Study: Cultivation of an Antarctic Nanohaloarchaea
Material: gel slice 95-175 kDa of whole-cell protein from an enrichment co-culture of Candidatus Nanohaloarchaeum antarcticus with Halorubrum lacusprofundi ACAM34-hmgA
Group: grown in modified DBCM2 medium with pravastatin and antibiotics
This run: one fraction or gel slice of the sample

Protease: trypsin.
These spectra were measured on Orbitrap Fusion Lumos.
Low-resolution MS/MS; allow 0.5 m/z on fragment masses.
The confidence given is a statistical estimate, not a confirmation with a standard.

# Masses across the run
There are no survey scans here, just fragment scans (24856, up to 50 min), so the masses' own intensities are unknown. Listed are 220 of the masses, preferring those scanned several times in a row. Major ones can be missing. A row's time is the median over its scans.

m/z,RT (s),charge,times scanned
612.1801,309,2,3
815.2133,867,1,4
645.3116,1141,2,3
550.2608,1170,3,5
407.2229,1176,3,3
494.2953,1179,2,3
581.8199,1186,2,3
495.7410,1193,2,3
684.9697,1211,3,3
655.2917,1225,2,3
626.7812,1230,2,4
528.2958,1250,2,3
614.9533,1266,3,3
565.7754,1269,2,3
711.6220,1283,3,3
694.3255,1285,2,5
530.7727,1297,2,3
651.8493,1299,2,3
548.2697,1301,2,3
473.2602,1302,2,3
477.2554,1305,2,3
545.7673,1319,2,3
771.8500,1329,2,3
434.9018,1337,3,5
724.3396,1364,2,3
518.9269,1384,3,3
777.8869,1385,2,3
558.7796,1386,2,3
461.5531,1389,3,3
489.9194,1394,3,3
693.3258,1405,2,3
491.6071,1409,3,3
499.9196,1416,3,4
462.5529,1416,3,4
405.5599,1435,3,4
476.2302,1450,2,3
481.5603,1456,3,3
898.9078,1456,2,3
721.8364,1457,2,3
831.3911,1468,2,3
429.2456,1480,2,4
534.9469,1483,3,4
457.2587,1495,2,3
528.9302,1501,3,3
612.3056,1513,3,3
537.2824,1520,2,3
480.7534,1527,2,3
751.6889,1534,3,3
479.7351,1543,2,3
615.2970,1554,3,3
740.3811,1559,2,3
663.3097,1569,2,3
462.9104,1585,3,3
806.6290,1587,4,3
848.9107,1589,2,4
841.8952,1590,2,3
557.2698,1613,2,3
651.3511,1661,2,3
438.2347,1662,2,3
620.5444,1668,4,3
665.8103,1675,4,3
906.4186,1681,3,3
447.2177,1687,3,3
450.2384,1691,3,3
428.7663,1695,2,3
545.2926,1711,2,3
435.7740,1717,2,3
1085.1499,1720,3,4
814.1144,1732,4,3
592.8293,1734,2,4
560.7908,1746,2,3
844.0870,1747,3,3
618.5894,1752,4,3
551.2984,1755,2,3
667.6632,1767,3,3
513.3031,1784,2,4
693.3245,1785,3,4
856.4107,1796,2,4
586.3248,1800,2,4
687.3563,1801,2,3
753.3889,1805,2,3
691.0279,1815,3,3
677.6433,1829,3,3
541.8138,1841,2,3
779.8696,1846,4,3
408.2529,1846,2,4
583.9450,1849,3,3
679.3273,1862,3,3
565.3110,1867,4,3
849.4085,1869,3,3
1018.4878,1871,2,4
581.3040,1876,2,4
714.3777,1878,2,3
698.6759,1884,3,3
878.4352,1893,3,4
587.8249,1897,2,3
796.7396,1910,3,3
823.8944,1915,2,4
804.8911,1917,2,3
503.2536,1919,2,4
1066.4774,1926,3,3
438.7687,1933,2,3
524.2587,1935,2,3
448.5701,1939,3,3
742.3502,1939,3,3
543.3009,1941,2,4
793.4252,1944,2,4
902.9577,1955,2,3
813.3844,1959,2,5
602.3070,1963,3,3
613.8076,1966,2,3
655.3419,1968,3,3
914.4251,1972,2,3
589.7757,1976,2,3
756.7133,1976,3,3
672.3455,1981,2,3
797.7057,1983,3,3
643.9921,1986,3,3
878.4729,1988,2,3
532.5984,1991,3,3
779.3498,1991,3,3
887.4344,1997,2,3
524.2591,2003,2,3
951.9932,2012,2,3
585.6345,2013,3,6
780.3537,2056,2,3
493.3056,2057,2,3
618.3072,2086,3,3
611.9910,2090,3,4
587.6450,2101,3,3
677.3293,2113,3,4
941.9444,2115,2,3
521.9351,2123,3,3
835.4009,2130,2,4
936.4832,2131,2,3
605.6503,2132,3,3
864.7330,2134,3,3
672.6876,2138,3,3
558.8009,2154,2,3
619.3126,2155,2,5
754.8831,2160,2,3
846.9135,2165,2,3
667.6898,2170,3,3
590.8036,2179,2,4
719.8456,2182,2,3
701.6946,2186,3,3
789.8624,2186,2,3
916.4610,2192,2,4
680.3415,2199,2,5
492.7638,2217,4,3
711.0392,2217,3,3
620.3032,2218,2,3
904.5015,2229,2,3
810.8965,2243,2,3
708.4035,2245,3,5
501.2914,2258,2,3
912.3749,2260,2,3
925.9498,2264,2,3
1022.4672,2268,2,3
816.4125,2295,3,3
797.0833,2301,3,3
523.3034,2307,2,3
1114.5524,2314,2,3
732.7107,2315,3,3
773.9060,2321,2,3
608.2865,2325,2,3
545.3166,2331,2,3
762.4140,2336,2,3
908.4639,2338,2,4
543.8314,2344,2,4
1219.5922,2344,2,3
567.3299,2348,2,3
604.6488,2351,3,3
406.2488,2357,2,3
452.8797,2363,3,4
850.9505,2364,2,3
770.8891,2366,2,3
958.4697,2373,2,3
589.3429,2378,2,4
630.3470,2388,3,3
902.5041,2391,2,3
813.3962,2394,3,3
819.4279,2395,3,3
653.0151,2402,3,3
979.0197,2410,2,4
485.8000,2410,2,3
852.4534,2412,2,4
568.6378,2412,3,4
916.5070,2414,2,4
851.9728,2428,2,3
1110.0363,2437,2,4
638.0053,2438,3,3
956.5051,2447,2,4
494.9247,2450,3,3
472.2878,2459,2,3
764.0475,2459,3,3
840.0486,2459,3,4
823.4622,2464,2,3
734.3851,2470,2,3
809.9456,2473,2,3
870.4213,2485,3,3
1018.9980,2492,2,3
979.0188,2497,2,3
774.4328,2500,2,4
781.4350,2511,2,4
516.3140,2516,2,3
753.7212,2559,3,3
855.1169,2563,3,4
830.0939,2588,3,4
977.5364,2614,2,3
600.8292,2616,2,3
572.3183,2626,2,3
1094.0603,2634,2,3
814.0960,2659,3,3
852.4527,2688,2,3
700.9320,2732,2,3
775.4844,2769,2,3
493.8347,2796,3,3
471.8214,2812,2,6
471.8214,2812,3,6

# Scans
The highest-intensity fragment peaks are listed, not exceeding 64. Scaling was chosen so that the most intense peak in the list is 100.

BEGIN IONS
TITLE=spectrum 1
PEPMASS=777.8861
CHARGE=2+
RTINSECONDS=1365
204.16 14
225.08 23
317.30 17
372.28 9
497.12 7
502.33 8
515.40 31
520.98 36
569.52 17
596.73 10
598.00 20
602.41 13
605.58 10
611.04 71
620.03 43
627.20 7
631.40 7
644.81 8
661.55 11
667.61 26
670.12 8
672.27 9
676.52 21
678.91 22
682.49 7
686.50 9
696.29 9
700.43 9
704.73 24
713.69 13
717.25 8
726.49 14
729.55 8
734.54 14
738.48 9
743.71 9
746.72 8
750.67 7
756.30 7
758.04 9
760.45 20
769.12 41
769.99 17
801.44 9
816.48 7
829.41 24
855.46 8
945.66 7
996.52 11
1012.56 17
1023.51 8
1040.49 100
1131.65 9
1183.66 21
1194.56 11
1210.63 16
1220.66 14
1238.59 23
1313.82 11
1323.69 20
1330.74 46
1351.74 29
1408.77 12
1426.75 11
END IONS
First choice: SHFD[Carbamidomethyl]REPNPTLGK [more likely than not, 70%]
Assignments:
y2	204.16
b2	225.08
y3	317.30
b3	372.28
y5	515.40
b8++	520.98
b9++	569.52
b10-H2O++	611.04
b10++	620.03
a5	672.27
b11++	676.52
b5-H2O	682.49
b5	700.43
y7	726.49
y12++	734.54
prec-H2O++	769.12
a6	801.44
b6	829.41
y8	855.46
a8	1012.56
b8-NH3	1023.51
b8	1040.49
y10	1183.66
a10	1210.63
b10-H2O	1220.66
b10	1238.59
a11	1323.69
y11	1330.74
b11	1351.74
b12	1408.77

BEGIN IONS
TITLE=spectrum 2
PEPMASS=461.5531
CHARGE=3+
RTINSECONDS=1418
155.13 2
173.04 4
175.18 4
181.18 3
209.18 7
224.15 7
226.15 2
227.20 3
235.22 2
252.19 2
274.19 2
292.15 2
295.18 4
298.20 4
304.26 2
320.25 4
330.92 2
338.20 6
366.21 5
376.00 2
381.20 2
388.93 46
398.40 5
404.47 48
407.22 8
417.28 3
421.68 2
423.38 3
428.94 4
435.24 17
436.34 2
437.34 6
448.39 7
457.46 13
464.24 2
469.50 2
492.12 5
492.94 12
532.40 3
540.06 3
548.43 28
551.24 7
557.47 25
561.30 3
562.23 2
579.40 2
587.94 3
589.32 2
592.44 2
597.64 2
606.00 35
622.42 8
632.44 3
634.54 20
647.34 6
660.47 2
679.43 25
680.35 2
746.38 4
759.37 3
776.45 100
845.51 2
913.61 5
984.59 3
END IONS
First choice: N[Deamidated]GPEAHPGANYVR [highly likely, 95%]
Assignments:
b2	173.04
y1	175.18
b6-H2O++	295.18
y7++	388.93
y11+++	404.47
y3	437.34
y8++	457.46
y9++	492.94
y10-H2O++	548.43
y10++	557.47
y11++	606.00
y5	622.42
y12++	634.54
y6	679.43
y6 iso1	680.35
y7	776.45
y8	913.61
y9	984.59

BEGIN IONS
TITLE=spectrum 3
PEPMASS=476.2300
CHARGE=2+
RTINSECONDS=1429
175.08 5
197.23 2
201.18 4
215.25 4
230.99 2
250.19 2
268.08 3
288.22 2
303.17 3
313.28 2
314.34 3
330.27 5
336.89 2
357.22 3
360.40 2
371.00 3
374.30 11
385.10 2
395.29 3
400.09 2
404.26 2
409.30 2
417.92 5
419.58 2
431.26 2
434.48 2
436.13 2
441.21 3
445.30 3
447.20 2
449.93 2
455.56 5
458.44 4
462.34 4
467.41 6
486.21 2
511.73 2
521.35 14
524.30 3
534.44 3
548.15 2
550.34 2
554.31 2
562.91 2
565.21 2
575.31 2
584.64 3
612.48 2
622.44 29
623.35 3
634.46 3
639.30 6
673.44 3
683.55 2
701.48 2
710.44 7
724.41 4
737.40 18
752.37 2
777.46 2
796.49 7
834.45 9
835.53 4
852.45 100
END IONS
First choice: VDDTFAQR [almost certain, 99%]
Assignments:
y1	175.08
b2-H2O	197.23
b2	215.25
y2	303.17
b3	330.27
y3-NH3	357.22
y3	374.30
b4	431.26
y4	521.35
a5	550.34
y5	622.44
y5 iso1	623.35
y6	737.40
b7	777.46
y7-H2O	834.45
y7-H2O iso1	835.53
y7	852.45

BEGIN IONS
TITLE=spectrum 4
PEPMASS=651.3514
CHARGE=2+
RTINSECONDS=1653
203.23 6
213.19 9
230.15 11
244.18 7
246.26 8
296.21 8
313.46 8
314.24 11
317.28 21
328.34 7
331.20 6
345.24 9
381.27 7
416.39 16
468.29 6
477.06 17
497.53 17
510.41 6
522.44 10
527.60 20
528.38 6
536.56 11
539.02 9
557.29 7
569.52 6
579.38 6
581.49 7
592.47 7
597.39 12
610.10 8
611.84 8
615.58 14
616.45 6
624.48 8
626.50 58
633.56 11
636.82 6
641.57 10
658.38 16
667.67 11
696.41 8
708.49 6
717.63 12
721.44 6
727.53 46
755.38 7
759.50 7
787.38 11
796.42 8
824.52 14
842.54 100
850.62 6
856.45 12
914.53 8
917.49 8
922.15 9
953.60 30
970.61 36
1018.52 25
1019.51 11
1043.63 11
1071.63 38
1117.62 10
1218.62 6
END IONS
First choice: ETTQDTPIVAVK [almost certain, 99%]
Assignments:
a2	203.23
b2-H2O	213.19
y2	246.26
y3	317.28
y4	416.39
y10++	536.56
b5-H2O	557.29
y6	626.50
b6-H2O	658.38
y7	727.53
b7-H2O	755.38
y8-H2O	824.52
y8	842.54
y9-NH3	953.60
y9	970.61
y10	1071.63

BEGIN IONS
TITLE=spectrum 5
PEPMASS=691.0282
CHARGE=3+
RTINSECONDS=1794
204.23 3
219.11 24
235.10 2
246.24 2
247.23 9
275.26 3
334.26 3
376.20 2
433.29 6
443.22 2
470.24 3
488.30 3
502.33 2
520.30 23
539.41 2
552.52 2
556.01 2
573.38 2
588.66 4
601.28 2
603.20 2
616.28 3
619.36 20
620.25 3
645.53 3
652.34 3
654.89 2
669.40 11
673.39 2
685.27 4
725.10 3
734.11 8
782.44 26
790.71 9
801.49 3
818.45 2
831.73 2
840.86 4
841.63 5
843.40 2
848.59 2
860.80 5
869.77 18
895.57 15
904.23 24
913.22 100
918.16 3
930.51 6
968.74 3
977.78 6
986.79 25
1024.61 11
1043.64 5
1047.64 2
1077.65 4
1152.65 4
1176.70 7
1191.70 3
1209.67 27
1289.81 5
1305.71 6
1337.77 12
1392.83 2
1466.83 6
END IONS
First choice: VFSGTLEKGQELYVSGTAGK [almost certain, 99%]
Assignments:
y2	204.23
a2	219.11
b2	247.23
y3	275.26
b3	334.26
y4	376.20
y5	433.29
y6-H2O	502.33
y6	520.30
y7	619.36
y7 iso1	620.25
b12++	645.53
y13++	669.40
y14++	734.11
y8	782.44
y15++	790.71
y17++	869.77
y9	895.57
y18-H2O++	904.23
y18++	913.22
y19++	986.79
y10	1024.61
b10	1047.64
y11	1152.65
b11	1176.70
y12-H2O	1191.70
y12	1209.67
b12	1289.81
y13	1337.77
y14	1466.83

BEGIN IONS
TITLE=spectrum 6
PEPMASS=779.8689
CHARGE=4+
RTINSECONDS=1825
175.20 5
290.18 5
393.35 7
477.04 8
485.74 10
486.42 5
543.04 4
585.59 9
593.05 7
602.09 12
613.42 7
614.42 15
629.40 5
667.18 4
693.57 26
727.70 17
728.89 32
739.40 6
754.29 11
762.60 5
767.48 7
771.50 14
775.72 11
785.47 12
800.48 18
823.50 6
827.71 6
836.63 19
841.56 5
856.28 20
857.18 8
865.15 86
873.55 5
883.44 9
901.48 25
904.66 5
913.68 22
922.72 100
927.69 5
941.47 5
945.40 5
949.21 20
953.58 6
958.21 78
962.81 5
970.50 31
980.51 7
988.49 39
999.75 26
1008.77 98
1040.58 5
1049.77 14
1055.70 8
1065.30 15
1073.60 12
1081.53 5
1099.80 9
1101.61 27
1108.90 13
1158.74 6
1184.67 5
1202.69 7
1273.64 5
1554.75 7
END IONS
First choice: NVRDEWTSLTADGNTASEATPDRPIEDR [almost certain, 99%]
Assignments:
y1	175.20
y2	290.18
y6++	393.35
b8-H2O++	485.74
y10++	585.59
b10++	602.09
b5	614.42
y5	629.40
y12++	693.57
y13++	728.89
y6-H2O	767.48
b14-H2O++	771.50
prec-H2O++++	775.72
y6	785.47
b6	800.48
y15++	836.63
y16++	865.15
a7	873.55
b7-H2O or y7-NH3	883.44
b7	901.48
y17-H2O++	913.68
y17++	922.72
y18-H2O++	949.21
y18++	958.21
b8-H2O	970.50
y8-NH3	980.51
b8	988.49
y19-H2O++	999.75
y19++	1008.77
y20++	1065.30
a9	1073.60
y9-NH3	1081.53
b9	1101.61
y21++ or b21++	1108.90
b10-H2O	1184.67
b10	1202.69
b11	1273.64

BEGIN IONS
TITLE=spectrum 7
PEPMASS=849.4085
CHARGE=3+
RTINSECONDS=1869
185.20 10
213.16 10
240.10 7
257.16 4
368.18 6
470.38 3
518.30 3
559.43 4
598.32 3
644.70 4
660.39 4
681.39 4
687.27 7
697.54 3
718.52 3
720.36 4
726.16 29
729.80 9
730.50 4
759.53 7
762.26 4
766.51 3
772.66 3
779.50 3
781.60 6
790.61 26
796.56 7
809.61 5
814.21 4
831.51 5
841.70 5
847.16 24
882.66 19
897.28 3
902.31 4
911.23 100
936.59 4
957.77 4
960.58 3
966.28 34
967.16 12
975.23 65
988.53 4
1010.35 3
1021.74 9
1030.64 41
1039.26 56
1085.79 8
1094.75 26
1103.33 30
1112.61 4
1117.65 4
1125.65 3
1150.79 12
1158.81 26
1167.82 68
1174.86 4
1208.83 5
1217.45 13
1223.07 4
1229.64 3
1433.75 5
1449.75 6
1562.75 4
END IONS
First choice: IVEQQQGAIEGFEEQAEAERER [almost certain, 99%]
Assignments:
a2	185.20
b2	213.16
b5	598.32
b6	726.16
y13++	790.61
y14++	847.16
y15++	882.66
y16++	911.23
y17-NH3++ or y17-H2O++	966.28
y17++	975.23
y18++	1039.26
y19++	1103.33
y20-NH3++ or y20-H2O++	1158.81
y20++	1167.82
y21++	1217.45

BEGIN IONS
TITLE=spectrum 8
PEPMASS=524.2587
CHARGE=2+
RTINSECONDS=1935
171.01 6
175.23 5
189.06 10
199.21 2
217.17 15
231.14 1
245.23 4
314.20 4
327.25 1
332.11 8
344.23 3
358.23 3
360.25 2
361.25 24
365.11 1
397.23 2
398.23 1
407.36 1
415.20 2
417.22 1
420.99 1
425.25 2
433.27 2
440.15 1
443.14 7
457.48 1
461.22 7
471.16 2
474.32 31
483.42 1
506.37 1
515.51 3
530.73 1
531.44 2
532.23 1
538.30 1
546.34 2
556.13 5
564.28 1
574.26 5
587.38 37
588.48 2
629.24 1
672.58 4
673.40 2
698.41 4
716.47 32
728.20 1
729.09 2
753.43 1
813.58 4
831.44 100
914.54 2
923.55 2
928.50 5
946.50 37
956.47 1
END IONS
First choice: TDDELIWR [almost certain, 99%]
Assignments:
y1	175.23
a2	189.06
b2-H2O	199.21
b2	217.17
b3-H2O	314.20
b3	332.11
y2-NH3	344.23
y2	361.25
a4	433.27
b4-H2O	443.14
b4	461.22
y3	474.32
prec-H2O++	515.51
b5-H2O	556.13
b5	574.26
y4	587.38
y4 iso1	588.48
y5-H2O	698.41
y5	716.47
y6-H2O	813.58
y6	831.44
y7-H2O	928.50
y7	946.50

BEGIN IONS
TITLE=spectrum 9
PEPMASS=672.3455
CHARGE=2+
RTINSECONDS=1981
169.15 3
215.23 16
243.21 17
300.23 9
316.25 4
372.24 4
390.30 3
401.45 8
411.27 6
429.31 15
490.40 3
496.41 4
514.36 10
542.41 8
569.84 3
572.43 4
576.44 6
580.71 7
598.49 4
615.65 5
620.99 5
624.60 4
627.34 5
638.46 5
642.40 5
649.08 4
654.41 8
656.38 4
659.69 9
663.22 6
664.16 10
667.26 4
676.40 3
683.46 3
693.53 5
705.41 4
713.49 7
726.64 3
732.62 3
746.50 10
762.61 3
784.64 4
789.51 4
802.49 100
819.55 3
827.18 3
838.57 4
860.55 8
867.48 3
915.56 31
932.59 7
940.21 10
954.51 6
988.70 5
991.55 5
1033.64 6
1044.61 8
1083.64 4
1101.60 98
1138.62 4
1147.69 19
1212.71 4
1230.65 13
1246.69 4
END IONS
First choice: LEGELPEWATAK [almost certain, 99%]
Assignments:
a2	215.23
b2	243.21
b3	300.23
y4-H2O	372.24
y4	390.30
b4-H2O	411.27
b4	429.31
a5	514.36
b5	542.41
y5	576.44
prec-NH3++	664.16
y6	705.41
y7	802.49
y8	915.56
b8	954.51
y9	1044.61
y10-H2O	1083.64
y10	1101.60
y11-H2O	1212.71
y11	1230.65

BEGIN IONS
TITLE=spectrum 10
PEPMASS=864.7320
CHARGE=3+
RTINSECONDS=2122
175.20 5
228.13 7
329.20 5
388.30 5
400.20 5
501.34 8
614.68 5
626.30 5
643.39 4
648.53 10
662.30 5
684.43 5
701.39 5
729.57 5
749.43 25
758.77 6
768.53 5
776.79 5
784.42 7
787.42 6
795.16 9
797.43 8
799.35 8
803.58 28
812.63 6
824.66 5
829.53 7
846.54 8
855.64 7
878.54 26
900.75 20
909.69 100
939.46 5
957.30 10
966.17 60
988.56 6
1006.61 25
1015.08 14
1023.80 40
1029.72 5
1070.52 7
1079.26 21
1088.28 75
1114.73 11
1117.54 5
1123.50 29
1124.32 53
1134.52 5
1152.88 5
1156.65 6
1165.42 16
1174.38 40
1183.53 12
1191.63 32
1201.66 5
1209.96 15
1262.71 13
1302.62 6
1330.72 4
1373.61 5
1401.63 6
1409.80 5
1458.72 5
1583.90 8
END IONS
First choice: SSATAEDLPDSSFAGQQETFLNVR and a sodium ion in place of a proton (+21.982 Da), position not fixed by the fragments [highly likely, 90%]
Assignments:
b3-H2O	228.13
b4-H2O	329.20
y3	388.30
b5-H2O	400.20
y4	501.34
y5	648.53
b7	662.30
b14++	701.39
y7	878.54
y16-H2O++	900.75
y16++	909.69
y17-H2O++	957.30
y17++	966.17
y8-H2O	988.56
y8	1006.61
y18++	1023.80
y19-H2O++	1079.26
y19++	1088.28
y20-H2O++	1114.73
y9-NH3	1117.54
y20++	1123.50
y9	1134.52
y21++	1174.38
b12	1183.53
y10	1191.63
y22++ or b23++	1209.96
y11	1262.71
b13	1330.72
b14	1401.63
y12	1409.80
b15	1458.72
y14	1583.90

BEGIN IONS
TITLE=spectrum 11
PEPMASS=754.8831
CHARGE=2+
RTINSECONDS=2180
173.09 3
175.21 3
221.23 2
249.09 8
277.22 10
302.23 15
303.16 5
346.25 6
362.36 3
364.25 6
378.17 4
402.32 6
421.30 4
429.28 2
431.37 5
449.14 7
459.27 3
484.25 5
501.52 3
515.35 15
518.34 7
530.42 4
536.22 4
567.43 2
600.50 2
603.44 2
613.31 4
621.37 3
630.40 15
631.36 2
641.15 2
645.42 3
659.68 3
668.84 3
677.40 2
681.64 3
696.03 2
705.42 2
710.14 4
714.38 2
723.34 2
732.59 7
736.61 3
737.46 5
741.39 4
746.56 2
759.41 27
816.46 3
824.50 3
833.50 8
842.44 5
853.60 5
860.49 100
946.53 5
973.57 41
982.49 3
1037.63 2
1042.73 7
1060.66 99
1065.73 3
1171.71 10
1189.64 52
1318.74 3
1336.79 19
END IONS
First choice: ATFENLTSDLIER [almost certain, 99%]
Assignments:
b2	173.09
y1	175.21
b3-H2O	302.23
a4	421.30
b4-H2O	431.37
b4	449.14
y4	530.42
y5	645.42
y6-H2O	714.38
y6	732.59
b7-H2O	759.41
y7-NH3	816.46
y7	833.50
y8	946.53
y9	1060.66
y10-H2O	1171.71
y10	1189.64
y11-H2O	1318.74
y11	1336.79

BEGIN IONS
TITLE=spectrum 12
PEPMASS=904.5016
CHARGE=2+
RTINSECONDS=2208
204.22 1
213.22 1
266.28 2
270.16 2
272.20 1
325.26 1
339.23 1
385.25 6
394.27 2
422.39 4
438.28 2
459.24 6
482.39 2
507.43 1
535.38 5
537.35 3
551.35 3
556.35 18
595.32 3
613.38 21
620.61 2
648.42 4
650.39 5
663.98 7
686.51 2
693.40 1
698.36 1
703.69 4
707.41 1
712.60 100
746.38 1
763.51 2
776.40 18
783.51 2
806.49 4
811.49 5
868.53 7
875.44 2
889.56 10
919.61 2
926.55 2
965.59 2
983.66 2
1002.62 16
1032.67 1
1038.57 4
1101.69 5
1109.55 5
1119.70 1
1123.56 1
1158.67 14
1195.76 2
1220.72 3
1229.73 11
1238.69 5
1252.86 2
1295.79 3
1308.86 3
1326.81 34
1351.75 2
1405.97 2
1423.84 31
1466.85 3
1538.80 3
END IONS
First choice: LGVDPPAGVLLYGPPGTGK [almost certain, 99%]
Assignments:
y2	204.22
b4	385.25
y5	459.24
b5	482.39
y6	556.35
y7-H2O	595.32
y7	613.38
b7	650.39
y14++	663.98
b8	707.41
y15++	712.60
y8	776.40
b9	806.49
y9	889.56
b10	919.61
y10	1002.62
b11	1032.67
y11	1101.69
y12	1158.67
b12	1195.76
y13	1229.73
b13	1252.86
y14-H2O	1308.86
y14	1326.81
y15-H2O	1405.97
y15	1423.84
y16	1538.80

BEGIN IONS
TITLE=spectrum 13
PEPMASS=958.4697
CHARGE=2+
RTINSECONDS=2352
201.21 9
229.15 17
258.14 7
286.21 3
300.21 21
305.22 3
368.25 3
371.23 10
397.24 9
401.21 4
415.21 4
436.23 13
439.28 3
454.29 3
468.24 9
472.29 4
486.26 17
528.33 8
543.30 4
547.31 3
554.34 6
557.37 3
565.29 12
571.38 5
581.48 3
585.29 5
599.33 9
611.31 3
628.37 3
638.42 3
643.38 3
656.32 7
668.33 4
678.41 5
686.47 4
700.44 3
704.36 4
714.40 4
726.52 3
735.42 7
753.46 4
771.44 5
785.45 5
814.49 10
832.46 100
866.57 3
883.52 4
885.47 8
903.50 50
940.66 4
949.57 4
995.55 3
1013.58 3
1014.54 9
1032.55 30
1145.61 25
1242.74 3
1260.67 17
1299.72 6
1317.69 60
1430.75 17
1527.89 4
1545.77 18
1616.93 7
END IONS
First choice: DLAADLGDLEAPGLEMGTK [almost certain, 99%]
Assignments:
a2	201.21
b2	229.15
b3	300.21
y3	305.22
b4	371.23
y4	436.23
b5-H2O	468.24
b5	486.26
y5-H2O	547.31
y5	565.29
a6	571.38
b6-H2O	581.48
b6	599.33
a7	628.37
b7-H2O	638.42
b7	656.32
y6	678.41
y7	735.42
b8-H2O	753.46
b8	771.44
y8-H2O	814.49
y8	832.46
b9-H2O	866.57
y9-H2O	885.47
y9	903.50
prec-H2O++	949.57
b10-H2O	995.55
b10	1013.58
y10-H2O	1014.54
y10	1032.55
y11	1145.61
y12-H2O	1242.74
y12	1260.67
y13-H2O	1299.72
y13	1317.69
y14	1430.75
y15-H2O	1527.89
y15	1545.77
y16	1616.93

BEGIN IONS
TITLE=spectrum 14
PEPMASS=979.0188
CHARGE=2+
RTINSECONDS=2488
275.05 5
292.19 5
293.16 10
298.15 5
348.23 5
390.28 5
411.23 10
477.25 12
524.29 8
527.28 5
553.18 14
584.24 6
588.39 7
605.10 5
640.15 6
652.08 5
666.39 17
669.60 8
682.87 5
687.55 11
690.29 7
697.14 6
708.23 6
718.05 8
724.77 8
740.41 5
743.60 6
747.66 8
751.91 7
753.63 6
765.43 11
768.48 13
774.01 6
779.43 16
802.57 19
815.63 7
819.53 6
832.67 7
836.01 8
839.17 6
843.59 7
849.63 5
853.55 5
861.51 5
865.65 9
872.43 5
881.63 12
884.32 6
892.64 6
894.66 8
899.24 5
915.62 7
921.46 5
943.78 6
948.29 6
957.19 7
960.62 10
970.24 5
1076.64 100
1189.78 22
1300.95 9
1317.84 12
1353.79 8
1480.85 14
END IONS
First choice: LAYEYQIPSILLYDQK [almost certain, 99%]
Assignments:
y2	275.05
b3	348.23
y3	390.28
b4	477.25
y4	553.18
b5	640.15
y5	666.39
a6	740.41
b6	768.48
y6	779.43
a7	853.55
b7	881.63
y7	892.64
b8-H2O	960.62
prec-H2O++	970.24
y9	1076.64
y10	1189.78
y11	1317.84
y12	1480.85

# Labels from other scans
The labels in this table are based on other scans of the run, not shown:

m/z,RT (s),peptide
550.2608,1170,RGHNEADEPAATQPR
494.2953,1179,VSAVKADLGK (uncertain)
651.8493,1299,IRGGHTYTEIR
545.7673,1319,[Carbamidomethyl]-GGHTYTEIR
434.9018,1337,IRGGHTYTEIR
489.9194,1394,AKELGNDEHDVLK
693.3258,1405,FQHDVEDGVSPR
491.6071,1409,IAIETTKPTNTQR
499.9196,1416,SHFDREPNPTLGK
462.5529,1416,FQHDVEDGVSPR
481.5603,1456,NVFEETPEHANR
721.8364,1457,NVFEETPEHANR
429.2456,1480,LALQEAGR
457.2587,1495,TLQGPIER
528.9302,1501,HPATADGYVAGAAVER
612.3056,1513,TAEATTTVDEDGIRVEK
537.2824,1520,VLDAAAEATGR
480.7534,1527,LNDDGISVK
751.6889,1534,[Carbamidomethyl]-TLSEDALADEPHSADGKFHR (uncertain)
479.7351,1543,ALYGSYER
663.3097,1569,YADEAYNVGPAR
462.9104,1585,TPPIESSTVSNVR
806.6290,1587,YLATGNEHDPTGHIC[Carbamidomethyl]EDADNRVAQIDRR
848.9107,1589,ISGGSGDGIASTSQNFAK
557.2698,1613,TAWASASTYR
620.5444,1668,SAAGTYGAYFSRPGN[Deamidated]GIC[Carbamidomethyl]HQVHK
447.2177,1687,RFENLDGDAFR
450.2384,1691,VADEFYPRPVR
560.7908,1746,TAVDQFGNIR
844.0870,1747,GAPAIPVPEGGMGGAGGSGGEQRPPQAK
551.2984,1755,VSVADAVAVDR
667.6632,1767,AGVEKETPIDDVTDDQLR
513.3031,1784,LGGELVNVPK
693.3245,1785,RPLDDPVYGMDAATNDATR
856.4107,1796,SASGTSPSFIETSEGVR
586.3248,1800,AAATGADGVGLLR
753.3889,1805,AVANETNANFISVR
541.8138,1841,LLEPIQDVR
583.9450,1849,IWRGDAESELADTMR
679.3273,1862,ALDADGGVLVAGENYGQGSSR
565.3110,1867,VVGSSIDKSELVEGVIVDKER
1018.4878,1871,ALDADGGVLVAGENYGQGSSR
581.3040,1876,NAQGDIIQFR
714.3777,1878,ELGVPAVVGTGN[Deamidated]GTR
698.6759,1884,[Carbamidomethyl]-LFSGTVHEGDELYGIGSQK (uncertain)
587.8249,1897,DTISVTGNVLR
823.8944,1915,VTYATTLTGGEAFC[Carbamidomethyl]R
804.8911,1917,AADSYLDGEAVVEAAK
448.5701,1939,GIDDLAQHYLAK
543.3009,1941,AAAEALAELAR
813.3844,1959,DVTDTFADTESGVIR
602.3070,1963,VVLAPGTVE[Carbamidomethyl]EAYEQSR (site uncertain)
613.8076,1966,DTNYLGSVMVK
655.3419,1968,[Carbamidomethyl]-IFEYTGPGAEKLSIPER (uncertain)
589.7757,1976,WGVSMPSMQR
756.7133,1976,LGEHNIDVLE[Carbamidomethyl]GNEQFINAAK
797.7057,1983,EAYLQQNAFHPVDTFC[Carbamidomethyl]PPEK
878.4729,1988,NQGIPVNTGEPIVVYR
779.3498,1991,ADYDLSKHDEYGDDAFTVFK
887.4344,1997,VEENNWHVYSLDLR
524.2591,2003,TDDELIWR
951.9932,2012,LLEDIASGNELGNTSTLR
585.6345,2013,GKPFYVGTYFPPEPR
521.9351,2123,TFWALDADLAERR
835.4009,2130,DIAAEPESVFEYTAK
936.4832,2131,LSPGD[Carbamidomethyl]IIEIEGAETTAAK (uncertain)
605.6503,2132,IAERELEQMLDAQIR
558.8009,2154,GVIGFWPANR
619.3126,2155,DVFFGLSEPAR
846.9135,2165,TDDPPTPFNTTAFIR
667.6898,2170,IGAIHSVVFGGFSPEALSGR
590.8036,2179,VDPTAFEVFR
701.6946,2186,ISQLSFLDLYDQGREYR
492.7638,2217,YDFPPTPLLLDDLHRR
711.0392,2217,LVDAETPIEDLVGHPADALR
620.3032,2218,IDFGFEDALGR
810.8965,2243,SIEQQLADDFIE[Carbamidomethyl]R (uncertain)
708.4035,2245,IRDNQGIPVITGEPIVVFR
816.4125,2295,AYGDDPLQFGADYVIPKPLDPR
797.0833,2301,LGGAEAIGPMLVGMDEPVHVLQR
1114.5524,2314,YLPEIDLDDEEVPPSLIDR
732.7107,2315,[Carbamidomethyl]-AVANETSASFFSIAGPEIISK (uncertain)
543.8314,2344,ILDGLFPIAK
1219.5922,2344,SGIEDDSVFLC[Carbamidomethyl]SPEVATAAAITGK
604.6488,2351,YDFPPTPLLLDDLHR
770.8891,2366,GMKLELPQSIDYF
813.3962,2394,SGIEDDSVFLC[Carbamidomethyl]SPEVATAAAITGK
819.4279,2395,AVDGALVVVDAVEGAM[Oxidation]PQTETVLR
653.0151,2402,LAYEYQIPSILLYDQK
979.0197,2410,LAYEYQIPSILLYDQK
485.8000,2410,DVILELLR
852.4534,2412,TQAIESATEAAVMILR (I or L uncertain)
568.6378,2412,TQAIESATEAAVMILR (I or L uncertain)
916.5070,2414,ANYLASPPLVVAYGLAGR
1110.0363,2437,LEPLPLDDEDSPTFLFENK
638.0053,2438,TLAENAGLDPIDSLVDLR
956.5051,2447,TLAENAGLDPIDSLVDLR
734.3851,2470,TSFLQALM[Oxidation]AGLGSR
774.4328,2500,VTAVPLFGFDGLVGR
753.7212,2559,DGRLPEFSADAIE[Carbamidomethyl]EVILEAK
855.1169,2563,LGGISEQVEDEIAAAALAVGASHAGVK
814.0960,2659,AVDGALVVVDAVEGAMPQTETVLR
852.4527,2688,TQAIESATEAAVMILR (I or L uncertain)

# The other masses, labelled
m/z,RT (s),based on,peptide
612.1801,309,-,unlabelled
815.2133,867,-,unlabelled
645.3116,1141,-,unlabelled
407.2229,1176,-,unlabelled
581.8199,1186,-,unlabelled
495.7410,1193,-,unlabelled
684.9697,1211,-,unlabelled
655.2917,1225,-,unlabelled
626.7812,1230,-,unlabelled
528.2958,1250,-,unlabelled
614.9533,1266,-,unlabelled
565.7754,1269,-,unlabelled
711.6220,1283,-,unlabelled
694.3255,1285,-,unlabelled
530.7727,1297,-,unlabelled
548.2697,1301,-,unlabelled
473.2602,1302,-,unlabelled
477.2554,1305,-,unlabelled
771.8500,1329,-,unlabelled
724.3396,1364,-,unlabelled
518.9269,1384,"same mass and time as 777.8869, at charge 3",SHFD[Carbamidomethyl]REPNPTLGK (uncertain)
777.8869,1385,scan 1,SHFD[Carbamidomethyl]REPNPTLGK (uncertain)
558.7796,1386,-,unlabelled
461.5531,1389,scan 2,N[Deamidated]GPEAHPGANYVR
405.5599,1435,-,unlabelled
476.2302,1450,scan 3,VDDTFAQR
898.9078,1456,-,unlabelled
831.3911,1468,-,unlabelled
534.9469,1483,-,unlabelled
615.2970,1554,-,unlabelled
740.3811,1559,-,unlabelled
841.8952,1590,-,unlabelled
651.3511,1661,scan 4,ETTQDTPIVAVK
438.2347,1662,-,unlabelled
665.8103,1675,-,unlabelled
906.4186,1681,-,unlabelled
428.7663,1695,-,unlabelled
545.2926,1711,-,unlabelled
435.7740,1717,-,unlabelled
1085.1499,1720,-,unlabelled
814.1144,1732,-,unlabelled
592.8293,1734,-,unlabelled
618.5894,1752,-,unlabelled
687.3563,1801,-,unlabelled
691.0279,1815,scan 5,VFSGTLEKGQELYVSGTAGK
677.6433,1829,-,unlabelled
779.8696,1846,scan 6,NVRDEWTSLTADGNTASEATPDRPIEDR
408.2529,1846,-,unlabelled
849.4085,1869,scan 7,IVEQQQGAIEGFEEQAEAERER
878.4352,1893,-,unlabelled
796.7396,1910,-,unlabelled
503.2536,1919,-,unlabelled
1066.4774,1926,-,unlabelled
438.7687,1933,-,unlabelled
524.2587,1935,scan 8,TDDELIWR
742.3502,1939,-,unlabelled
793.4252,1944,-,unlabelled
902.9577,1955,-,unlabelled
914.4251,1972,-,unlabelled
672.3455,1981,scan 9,LEGELPEWATAK
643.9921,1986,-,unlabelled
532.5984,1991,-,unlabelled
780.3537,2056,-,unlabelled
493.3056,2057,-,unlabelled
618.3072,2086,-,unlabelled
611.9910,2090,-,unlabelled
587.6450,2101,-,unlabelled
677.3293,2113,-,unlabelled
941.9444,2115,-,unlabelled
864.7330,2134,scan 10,"SSATAEDLPDSSFAGQQETFLNVR plus a sodium ion in place of a proton (+21.982 Da), site not determined"
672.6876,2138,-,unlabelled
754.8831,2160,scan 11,ATFENLTSDLIER
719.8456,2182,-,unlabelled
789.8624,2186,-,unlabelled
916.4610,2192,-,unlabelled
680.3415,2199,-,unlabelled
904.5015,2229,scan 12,LGVDPPAGVLLYGPPGTGK
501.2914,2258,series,"likely a PEG-type polymer or detergent, one of a series 44.026 Da apart in neutral mass"
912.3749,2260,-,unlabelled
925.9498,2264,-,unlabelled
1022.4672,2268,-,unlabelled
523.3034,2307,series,"likely a PEG-type polymer or detergent, one of a series 44.026 Da apart in neutral mass"
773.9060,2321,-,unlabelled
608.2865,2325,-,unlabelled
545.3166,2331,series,"likely a PEG-type polymer or detergent, one of a series 44.026 Da apart in neutral mass"
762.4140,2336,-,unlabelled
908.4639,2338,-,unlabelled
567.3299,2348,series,"likely a PEG-type polymer or detergent, one of a series 44.026 Da apart in neutral mass"
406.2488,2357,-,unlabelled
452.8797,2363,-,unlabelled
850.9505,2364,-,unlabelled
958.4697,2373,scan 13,DLAADLGDLEAPGLEMGTK
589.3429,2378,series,"likely a PEG-type polymer or detergent, one of a series 44.026 Da apart in neutral mass"
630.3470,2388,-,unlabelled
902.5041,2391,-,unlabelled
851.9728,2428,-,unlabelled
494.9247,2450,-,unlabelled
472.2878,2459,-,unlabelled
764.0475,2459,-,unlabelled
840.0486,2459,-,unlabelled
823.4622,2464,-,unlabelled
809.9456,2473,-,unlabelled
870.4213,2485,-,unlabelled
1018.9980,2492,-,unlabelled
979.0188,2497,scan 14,LAYEYQIPSILLYDQK
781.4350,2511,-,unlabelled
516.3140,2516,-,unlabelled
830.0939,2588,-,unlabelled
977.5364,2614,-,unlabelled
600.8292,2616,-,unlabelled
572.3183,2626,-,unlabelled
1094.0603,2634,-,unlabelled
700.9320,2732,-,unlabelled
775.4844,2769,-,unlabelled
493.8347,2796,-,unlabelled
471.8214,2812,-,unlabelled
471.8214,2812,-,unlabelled